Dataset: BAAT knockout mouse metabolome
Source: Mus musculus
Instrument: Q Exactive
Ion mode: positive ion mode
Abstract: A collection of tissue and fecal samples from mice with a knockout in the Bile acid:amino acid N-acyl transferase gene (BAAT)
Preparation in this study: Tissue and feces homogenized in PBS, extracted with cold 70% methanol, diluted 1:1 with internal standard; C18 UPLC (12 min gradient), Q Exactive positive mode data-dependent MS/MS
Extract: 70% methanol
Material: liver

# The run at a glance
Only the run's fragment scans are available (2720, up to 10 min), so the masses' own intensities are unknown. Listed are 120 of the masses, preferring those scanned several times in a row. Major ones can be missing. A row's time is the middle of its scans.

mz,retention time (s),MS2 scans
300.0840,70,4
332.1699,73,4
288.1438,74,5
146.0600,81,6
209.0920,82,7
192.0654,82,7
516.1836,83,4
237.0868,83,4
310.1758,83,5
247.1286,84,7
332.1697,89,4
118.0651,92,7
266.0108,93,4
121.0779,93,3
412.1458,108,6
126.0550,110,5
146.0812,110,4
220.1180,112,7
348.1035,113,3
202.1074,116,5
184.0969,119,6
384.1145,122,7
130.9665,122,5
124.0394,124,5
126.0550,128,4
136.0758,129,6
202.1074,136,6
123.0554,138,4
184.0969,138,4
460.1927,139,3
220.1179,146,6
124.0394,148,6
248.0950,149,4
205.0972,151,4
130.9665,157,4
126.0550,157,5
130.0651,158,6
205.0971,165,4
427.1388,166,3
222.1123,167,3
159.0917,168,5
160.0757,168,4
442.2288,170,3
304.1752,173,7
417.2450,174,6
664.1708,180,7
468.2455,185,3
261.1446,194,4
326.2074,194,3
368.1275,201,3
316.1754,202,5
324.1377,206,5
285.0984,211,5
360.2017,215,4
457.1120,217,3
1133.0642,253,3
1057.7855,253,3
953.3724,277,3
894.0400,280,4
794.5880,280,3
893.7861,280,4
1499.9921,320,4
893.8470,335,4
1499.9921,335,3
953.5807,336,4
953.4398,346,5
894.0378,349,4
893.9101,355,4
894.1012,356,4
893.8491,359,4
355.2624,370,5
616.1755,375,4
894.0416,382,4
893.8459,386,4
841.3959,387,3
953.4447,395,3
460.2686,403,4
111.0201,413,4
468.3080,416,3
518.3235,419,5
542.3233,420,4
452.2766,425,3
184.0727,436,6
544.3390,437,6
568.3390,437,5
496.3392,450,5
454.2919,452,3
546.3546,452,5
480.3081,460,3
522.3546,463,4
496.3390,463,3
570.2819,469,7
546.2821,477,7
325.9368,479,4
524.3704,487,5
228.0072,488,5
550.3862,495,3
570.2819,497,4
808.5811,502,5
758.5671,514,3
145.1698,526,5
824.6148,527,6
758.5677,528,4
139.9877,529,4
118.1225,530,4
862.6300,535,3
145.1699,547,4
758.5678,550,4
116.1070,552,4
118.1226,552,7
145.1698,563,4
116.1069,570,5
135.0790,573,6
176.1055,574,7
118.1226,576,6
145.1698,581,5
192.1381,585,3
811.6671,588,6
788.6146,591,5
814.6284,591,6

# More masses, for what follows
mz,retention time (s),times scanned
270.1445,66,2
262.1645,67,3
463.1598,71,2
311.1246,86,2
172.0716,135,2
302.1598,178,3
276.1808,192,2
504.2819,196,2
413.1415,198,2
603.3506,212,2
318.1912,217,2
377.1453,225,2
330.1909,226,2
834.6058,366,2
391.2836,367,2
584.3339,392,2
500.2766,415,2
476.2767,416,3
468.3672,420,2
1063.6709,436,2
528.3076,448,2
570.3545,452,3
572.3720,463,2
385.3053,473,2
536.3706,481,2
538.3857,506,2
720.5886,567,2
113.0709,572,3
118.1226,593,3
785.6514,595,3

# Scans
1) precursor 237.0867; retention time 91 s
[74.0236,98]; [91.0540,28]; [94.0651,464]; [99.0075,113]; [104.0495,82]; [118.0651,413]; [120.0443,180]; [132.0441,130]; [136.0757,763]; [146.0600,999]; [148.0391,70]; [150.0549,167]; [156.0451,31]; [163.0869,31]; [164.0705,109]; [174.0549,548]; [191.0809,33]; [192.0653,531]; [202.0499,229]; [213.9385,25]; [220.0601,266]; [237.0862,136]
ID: Putatively Formylkynurenine (C11H12N2O4, [M+H]+): NC(CC(=O)c1ccccc1NC=O)C(=O)O. (Organic oxygen compounds / Organooxygen compounds)

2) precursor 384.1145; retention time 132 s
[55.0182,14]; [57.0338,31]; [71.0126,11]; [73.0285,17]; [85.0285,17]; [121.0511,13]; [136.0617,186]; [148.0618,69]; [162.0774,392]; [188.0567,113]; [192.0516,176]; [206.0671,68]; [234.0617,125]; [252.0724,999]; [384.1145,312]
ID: S-N6-succinyladenosine, C14H17N5O8, [M+H]+, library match (level 2). SMILES O=C(O)CC(Nc1ncnc2c1ncn2C1OC(CO)C(O)C1O)C(=O)O. Class: Nucleosides, nucleotides, and analogues / Purine nucleosides.

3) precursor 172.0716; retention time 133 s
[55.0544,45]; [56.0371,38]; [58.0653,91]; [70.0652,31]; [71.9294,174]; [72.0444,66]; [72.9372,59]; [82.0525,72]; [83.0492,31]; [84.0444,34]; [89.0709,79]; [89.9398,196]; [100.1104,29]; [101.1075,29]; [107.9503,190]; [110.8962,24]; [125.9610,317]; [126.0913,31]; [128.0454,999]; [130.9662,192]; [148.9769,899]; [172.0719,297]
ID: Metronidazole, Cc1ncc([N+](=O)[O-])n1CCO; C6H9N3O3, [M+H]+. No standard was run. Some main peaks are unassigned, so the spectrum may be mixed.

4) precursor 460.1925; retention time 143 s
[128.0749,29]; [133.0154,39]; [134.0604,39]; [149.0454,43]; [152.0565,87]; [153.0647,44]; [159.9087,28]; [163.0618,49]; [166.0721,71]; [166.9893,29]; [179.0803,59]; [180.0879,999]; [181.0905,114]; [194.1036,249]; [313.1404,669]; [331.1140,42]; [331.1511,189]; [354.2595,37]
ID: 5-methyltetrahydrofolic acid, CN1c2c(nc(N)[nH]c2=O)NCC1CNc1ccc(C(=O)NC(CCC(=O)O)C(=O)O)cc1; C20H25N7O6, [M+H]+. No standard was run. Likely class: Pteridines and derivatives.
Ranked candidates for C20H25N7O6 [M+H]+:
5-methyltetrahydrofolic acid, CN1c2c(nc(N)[nH]c2=O)NCC1CNc1ccc(C(=O)NC(CCC(=O)O)C(=O)O)cc1: 0.96
something else: 0.04

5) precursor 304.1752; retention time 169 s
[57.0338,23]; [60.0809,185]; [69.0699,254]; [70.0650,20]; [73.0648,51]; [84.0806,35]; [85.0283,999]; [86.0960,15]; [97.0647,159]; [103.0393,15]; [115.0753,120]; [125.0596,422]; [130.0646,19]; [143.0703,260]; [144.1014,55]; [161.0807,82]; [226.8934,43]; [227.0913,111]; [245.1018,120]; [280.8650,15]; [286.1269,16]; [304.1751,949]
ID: [M+H]+ of CAR 7:1;O2, C14H25NO6 (rule-based lipid annotation).

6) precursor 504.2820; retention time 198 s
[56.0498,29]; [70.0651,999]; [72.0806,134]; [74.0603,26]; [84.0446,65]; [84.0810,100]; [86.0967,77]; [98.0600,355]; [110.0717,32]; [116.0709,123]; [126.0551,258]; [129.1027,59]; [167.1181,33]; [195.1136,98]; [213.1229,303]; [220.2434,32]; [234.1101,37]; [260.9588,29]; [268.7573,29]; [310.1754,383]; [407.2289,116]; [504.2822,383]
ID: [M+H]+ of C25H37N5O6; probably O=C(O)C1CCCN1C(=O)C1CCCN1C(=O)C1CCCN1C(=O)C1CCCN1C(=O)C1CCCN1 or a near isomer.

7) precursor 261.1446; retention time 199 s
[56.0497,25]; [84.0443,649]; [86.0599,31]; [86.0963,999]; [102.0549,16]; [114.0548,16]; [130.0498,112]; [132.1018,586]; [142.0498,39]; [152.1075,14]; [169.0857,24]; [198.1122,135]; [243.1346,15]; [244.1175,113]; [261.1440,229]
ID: C11H20N2O5, seen as [M+H]+. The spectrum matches gamma-Glutamylleucine, CC(C)CC(NC(=O)CCC(N)C(=O)O)C(=O)O (MSI level 2). Stereochemistry is not determined. (Organic acids and derivatives / Carboxylic acids and derivatives)

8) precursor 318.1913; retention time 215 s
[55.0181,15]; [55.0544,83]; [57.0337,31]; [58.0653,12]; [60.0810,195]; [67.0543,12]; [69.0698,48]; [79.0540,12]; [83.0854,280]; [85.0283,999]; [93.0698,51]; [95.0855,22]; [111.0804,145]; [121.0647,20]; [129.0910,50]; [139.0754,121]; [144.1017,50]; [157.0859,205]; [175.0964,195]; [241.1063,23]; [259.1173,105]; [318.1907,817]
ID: Losses from the precursor: C3H9N to 259.1173. Tentatively the lipid CAR 8:1;O2 (C15H27NO6, [M+H]+).

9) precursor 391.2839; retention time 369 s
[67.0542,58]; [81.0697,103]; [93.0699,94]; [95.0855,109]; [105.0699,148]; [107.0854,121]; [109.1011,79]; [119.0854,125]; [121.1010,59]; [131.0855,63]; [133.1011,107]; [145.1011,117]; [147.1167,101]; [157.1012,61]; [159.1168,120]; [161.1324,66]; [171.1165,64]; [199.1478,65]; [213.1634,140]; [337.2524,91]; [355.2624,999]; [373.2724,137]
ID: [M+H-H2O]+, C24H40O5, CC(CCC(=O)O)C1CCC2C3C(O)CC4CC(O)CCC4(C)C3CC(O)C12C, cholic acid [level 2]. Class: Steroids and steroid derivatives.

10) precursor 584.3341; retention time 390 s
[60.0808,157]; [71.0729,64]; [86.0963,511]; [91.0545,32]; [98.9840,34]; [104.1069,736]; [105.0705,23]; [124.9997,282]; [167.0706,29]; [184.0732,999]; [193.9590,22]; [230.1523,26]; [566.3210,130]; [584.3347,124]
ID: Tentatively the lipid LPC 22:6;O (C30H50NO8P, [M+H]+).

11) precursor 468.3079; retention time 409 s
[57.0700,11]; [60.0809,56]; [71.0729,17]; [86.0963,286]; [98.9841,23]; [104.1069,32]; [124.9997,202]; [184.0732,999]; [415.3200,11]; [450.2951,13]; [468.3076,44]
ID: Lipid: LPC 14:0 (C22H46NO7P, [M+H]+).

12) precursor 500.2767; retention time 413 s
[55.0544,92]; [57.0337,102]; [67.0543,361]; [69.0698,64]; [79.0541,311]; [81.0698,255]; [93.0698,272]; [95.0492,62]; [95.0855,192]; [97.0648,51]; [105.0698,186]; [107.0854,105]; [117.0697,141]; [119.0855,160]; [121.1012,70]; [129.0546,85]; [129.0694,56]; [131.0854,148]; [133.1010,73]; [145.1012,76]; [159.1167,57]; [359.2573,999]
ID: LPE 20:5, C25H42NO7P, [M+H]+; lysophosphatidylethanolamine by its class-specific fragments.

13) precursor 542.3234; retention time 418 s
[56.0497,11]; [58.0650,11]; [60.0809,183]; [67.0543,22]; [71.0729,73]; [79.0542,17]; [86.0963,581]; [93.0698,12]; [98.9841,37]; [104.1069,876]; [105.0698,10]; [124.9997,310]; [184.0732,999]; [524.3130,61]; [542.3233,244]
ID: Level 3: LPC 20:5 | C28H48NO7P | [M+H]+.

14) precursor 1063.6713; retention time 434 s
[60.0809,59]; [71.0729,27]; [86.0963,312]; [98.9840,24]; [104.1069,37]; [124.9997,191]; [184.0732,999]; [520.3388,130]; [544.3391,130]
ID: Tentatively the lipid LPC 19:3 (C27H50NO7P, [2M+H]+). Another ion of the same compound would help confirm this.

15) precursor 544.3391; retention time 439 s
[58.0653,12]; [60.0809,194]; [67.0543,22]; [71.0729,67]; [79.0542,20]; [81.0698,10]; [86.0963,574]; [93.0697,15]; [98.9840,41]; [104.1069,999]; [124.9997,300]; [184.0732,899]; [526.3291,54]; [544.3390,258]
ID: [M+H]+ of LPC 20:4, C28H50NO7P (rule-based lipid annotation).

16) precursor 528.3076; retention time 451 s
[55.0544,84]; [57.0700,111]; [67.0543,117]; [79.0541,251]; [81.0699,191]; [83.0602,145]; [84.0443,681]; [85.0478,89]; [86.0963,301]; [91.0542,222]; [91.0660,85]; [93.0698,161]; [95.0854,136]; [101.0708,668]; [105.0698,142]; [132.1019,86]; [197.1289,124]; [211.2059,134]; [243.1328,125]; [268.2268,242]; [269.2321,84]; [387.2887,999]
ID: Lipid: LPE 22:5 (C27H46NO7P, [M+H]+).

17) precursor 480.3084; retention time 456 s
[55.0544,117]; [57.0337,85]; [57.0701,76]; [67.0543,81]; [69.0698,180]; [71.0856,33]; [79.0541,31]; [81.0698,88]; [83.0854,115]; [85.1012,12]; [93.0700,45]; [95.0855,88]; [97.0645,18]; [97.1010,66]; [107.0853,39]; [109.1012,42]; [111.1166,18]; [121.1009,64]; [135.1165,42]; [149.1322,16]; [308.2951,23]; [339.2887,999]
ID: LPE 18:1, C23H46NO7P, [M+H]+; lysophosphatidylethanolamine by its class-specific fragments.

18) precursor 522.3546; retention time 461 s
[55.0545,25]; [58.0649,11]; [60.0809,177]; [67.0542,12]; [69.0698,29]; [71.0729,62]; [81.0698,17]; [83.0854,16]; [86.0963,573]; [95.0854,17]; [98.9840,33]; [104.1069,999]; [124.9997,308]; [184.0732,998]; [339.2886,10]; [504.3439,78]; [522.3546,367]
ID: LPC 18:1, C26H52NO7P, [M+H]+; lysophosphatidylcholine by its class-specific fragments.

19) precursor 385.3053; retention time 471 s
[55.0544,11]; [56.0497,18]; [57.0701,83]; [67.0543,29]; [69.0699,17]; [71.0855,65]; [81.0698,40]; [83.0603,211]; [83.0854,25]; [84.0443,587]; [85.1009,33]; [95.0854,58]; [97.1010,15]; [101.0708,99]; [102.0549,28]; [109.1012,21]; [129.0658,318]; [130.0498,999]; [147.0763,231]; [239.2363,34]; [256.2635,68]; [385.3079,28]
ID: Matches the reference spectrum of Gln-C16:0. Formula C21H40N2O4, ion [M+H]+, structure CCCCCCCCCCCCCCCC(=O)NC(CCC(N)=O)C(=O)O. Branching and double-bond position are not determined by this spectrum.

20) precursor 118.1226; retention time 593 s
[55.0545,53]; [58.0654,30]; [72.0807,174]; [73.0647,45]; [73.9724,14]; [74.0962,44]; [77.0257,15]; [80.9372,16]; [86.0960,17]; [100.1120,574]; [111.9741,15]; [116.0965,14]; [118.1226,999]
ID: N,N-Diethylethanolamine, CCN(CC)CCO; C6H15NO, [M+H]+. No standard was run. Likely class: Organonitrogen compounds.
Ranked candidates for C6H15NO [M+H]+:
N,N-Diethylethanolamine, CCN(CC)CCO: 0.94
something else: 0.06

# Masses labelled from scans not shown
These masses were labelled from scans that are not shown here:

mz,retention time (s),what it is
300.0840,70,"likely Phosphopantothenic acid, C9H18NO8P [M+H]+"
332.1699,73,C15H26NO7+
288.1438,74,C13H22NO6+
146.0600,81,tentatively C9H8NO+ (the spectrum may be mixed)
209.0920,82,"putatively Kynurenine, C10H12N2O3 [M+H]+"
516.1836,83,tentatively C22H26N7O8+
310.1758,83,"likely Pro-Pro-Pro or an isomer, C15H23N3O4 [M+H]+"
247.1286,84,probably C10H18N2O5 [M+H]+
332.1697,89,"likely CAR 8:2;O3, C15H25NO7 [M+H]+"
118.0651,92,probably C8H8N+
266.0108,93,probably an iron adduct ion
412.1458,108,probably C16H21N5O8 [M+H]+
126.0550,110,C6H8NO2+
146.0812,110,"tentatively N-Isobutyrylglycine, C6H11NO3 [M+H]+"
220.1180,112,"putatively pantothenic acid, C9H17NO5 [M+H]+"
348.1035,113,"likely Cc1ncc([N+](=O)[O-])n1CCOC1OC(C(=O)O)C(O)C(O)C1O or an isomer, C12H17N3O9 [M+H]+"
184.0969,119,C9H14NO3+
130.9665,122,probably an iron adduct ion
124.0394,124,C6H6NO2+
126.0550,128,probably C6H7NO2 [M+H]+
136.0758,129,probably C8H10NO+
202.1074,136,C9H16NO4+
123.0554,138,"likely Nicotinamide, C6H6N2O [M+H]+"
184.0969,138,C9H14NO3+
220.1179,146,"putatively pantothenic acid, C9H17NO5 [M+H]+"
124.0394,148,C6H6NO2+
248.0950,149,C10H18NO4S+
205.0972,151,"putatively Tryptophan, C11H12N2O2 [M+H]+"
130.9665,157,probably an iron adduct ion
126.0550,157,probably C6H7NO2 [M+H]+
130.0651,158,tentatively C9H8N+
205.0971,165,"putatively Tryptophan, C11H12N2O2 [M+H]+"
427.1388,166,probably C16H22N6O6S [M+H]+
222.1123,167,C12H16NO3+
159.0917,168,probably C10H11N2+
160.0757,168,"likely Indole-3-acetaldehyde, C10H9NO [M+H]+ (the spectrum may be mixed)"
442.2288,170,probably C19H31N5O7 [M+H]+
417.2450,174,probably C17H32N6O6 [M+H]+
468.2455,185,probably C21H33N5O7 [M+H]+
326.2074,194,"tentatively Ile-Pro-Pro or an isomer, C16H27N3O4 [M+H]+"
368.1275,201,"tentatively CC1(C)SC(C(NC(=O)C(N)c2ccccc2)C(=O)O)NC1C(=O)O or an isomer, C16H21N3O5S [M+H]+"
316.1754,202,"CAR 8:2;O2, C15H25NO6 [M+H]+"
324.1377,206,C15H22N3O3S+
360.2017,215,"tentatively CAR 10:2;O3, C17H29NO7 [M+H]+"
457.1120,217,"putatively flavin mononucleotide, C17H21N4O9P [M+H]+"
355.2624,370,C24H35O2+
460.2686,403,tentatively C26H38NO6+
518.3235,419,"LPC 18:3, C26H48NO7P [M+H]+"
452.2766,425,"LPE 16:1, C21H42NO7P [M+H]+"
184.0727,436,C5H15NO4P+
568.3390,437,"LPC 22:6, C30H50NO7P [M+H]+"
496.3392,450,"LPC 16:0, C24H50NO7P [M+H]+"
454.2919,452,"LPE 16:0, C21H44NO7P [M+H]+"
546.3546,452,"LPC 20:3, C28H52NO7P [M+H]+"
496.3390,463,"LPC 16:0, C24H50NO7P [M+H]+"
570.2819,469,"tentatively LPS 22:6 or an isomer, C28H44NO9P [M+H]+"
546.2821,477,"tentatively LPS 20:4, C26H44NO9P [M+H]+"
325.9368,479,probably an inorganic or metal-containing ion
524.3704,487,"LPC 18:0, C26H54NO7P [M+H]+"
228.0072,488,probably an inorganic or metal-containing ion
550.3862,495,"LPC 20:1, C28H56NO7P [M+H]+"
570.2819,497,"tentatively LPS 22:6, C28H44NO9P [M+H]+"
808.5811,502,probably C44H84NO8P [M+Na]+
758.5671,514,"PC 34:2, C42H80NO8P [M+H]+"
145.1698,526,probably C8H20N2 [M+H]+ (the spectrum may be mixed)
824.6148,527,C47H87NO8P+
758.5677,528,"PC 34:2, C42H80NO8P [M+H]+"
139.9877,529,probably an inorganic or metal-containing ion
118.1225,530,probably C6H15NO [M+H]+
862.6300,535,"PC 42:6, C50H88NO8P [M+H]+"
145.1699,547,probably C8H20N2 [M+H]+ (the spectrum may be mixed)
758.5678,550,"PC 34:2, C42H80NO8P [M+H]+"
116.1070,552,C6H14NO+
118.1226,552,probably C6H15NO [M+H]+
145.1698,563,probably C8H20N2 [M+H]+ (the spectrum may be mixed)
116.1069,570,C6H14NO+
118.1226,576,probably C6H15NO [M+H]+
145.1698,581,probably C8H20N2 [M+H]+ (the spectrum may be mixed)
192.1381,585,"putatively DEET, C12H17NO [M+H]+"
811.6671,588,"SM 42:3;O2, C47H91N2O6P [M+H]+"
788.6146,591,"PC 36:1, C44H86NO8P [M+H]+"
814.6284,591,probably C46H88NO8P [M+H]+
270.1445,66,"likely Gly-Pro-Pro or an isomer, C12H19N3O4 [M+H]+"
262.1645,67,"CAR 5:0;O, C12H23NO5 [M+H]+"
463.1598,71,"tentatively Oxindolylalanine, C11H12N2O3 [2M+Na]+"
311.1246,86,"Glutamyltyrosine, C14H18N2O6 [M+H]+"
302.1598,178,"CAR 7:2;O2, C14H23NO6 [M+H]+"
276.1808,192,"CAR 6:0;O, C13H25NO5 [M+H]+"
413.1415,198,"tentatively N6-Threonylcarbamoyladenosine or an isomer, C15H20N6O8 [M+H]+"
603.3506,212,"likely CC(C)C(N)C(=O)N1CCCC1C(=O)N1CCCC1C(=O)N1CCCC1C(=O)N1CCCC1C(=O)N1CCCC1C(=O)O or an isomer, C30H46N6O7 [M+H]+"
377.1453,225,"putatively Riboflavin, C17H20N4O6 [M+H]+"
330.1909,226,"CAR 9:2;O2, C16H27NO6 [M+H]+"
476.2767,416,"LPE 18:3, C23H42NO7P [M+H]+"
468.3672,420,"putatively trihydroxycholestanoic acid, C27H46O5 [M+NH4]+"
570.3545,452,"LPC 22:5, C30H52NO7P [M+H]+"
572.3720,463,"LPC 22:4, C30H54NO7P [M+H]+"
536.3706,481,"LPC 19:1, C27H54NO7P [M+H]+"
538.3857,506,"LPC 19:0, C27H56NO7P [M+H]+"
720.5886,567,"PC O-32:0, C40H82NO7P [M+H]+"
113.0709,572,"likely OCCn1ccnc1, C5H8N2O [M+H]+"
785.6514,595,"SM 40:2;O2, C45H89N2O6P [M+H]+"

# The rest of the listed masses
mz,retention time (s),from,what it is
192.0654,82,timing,probably [M+H-NH3]+ of the molecule that gives 209.0920 (putatively Kynurenine)
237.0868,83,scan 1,"putatively Formylkynurenine, C11H12N2O4 [M+H]+"
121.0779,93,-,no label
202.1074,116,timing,probably [M+H-H2O]+ of the molecule that gives 220.1180 (putatively pantothenic acid)
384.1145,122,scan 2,"putatively S-N6-succinyladenosine, C14H17N5O8 [M+H]+"
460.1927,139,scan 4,"5-methyltetrahydrofolic acid, C20H25N7O6 [M+H]+"
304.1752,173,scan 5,"CAR 7:1;O2, C14H25NO6 [M+H]+"
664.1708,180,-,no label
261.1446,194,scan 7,"putatively gamma-Glutamylleucine or an isomer, C11H20N2O5 [M+H]+"
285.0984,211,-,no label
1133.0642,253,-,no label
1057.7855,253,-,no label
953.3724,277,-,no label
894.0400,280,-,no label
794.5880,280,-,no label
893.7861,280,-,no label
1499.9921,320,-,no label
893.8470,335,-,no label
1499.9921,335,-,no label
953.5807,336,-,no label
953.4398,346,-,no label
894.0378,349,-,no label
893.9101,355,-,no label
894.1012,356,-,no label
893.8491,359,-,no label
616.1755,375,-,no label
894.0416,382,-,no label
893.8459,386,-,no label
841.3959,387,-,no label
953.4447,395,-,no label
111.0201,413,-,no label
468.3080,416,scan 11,"LPC 14:0, C22H46NO7P [M+H]+"
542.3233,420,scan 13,"LPC 20:5, C28H48NO7P [M+H]+"
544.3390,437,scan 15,"LPC 20:4, C28H50NO7P [M+H]+"
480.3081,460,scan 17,"LPE 18:1, C23H46NO7P [M+H]+"
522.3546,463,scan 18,"LPC 18:1, C26H52NO7P [M+H]+"
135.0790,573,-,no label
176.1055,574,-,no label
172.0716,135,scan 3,"likely Metronidazole, C6H9N3O3 [M+H]+ (the spectrum may be mixed)"
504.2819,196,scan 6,"likely O=C(O)C1CCCN1C(=O)C1CCCN1C(=O)C1CCCN1C(=O)C1CCCN1C(=O)C1CCCN1 or an isomer, C25H37N5O6 [M+H]+"
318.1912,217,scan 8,"tentatively CAR 8:1;O2, C15H27NO6 [M+H]+"
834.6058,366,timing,probably [2M+NH4]+ of the molecule that gives 391.2836 (putatively cholic acid)
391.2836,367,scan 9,"putatively cholic acid, C24H40O5 [M+H-H2O]+"
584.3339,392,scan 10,"tentatively LPC 22:6;O, C30H50NO8P [M+H]+"
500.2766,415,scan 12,"LPE 20:5, C25H42NO7P [M+H]+"
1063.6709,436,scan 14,"tentatively LPC 19:3, C27H50NO7P [2M+H]+"
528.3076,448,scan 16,"LPE 22:5, C27H46NO7P [M+H]+"
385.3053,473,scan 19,"putatively Gln-C16:0 or an isomer, C21H40N2O4 [M+H]+"
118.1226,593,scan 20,"N,N-Diethylethanolamine, C6H15NO [M+H]+, usually a lab contaminant"

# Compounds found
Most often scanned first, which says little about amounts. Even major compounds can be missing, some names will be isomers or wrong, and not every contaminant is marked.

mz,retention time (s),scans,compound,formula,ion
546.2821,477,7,tentatively LPS 20:4,C26H44NO9P,[M+H]+
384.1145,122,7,putatively S-N6-succinyladenosine,C14H17N5O8,[M+H]+
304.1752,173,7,CAR 7:1;O2,C14H25NO6,[M+H]+
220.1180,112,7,putatively pantothenic acid,C9H17NO5,[M+H]+
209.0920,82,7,putatively Kynurenine,C10H12N2O3,[M+H]+
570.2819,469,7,tentatively LPS 22:6 or an isomer,C28H44NO9P,[M+H]+
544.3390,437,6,LPC 20:4,C28H50NO7P,[M+H]+
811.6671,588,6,SM 42:3;O2,C47H91N2O6P,[M+H]+
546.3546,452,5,LPC 20:3,C28H52NO7P,[M+H]+
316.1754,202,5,CAR 8:2;O2,C15H25NO6,[M+H]+
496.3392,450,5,LPC 16:0,C24H50NO7P,[M+H]+
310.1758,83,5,likely Pro-Pro-Pro or an isomer,C15H23N3O4,[M+H]+
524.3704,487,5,LPC 18:0,C26H54NO7P,[M+H]+
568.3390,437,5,LPC 22:6,C30H50NO7P,[M+H]+
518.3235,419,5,LPC 18:3,C26H48NO7P,[M+H]+
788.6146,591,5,PC 36:1,C44H86NO8P,[M+H]+
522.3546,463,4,LPC 18:1,C26H52NO7P,[M+H]+
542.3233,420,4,LPC 20:5,C28H48NO7P,[M+H]+
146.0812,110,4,tentatively N-Isobutyrylglycine,C6H11NO3,[M+H]+
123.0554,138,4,likely Nicotinamide,C6H6N2O,[M+H]+
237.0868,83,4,putatively Formylkynurenine,C11H12N2O4,[M+H]+
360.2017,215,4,tentatively CAR 10:2;O3,C17H29NO7,[M+H]+
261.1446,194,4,putatively gamma-Glutamylleucine or an isomer,C11H20N2O5,[M+H]+
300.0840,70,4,likely Phosphopantothenic acid,C9H18NO8P,[M+H]+
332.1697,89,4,likely CAR 8:2;O3,C15H25NO7,[M+H]+
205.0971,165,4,putatively Tryptophan,C11H12N2O2,[M+H]+
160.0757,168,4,likely Indole-3-acetaldehyde (the spectrum may be mixed),C10H9NO,[M+H]+
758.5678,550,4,PC 34:2,C42H80NO8P,[M+H]+
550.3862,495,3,LPC 20:1,C28H56NO7P,[M+H]+
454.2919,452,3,LPE 16:0,C21H44NO7P,[M+H]+
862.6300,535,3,PC 42:6,C50H88NO8P,[M+H]+
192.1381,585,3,putatively DEET,C12H17NO,[M+H]+
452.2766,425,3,LPE 16:1,C21H42NO7P,[M+H]+
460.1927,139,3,5-methyltetrahydrofolic acid,C20H25N7O6,[M+H]+
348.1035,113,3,likely Cc1ncc([N+](=O)[O-])n1CCOC1OC(C(=O)O)C(O)C(O)C1O or an isomer,C12H17N3O9,[M+H]+
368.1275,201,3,tentatively CC1(C)SC(C(NC(=O)C(N)c2ccccc2)C(=O)O)NC1C(=O)O or an isomer,C16H21N3O5S,[M+H]+
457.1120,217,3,putatively flavin mononucleotide,C17H21N4O9P,[M+H]+
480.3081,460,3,LPE 18:1,C23H46NO7P,[M+H]+
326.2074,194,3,tentatively Ile-Pro-Pro or an isomer,C16H27N3O4,[M+H]+
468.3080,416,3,LPC 14:0,C22H46NO7P,[M+H]+
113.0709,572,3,likely OCCn1ccnc1,C5H8N2O,[M+H]+
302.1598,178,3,CAR 7:2;O2,C14H23NO6,[M+H]+
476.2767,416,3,LPE 18:3,C23H42NO7P,[M+H]+
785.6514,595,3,SM 40:2;O2,C45H89N2O6P,[M+H]+
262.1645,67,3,CAR 5:0;O,C12H23NO5,[M+H]+
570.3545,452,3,LPC 22:5,C30H52NO7P,[M+H]+
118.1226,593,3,"N,N-Diethylethanolamine, usually a lab contaminant",C6H15NO,[M+H]+
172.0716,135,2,likely Metronidazole (the spectrum may be mixed),C6H9N3O3,[M+H]+
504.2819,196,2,likely O=C(O)C1CCCN1C(=O)C1CCCN1C(=O)C1CCCN1C(=O)C1CCCN1C(=O)C1CCCN1 or an isomer,C25H37N5O6,[M+H]+
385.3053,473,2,putatively Gln-C16:0 or an isomer,C21H40N2O4,[M+H]+
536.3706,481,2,LPC 19:1,C27H54NO7P,[M+H]+
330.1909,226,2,CAR 9:2;O2,C16H27NO6,[M+H]+
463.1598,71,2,tentatively Oxindolylalanine,C11H12N2O3,[2M+Na]+
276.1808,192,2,CAR 6:0;O,C13H25NO5,[M+H]+
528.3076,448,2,LPE 22:5,C27H46NO7P,[M+H]+
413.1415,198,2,tentatively N6-Threonylcarbamoyladenosine or an isomer,C15H20N6O8,[M+H]+
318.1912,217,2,tentatively CAR 8:1;O2,C15H27NO6,[M+H]+
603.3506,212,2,likely CC(C)C(N)C(=O)N1CCCC1C(=O)N1CCCC1C(=O)N1CCCC1C(=O)N1CCCC1C(=O)N1CCCC1C(=O)O or an isomer,C30H46N6O7,[M+H]+
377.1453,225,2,putatively Riboflavin,C17H20N4O6,[M+H]+
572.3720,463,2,LPC 22:4,C30H54NO7P,[M+H]+
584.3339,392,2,tentatively LPC 22:6;O,C30H50NO8P,[M+H]+
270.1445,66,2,likely Gly-Pro-Pro or an isomer,C12H19N3O4,[M+H]+
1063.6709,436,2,tentatively LPC 19:3,C27H50NO7P,[2M+H]+
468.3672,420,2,putatively trihydroxycholestanoic acid,C27H46O5,[M+NH4]+
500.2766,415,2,LPE 20:5,C25H42NO7P,[M+H]+
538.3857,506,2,LPC 19:0,C27H56NO7P,[M+H]+
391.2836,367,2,putatively cholic acid,C24H40O5,[M+H-H2O]+
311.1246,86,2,Glutamyltyrosine,C14H18N2O6,[M+H]+
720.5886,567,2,PC O-32:0,C40H82NO7P,[M+H]+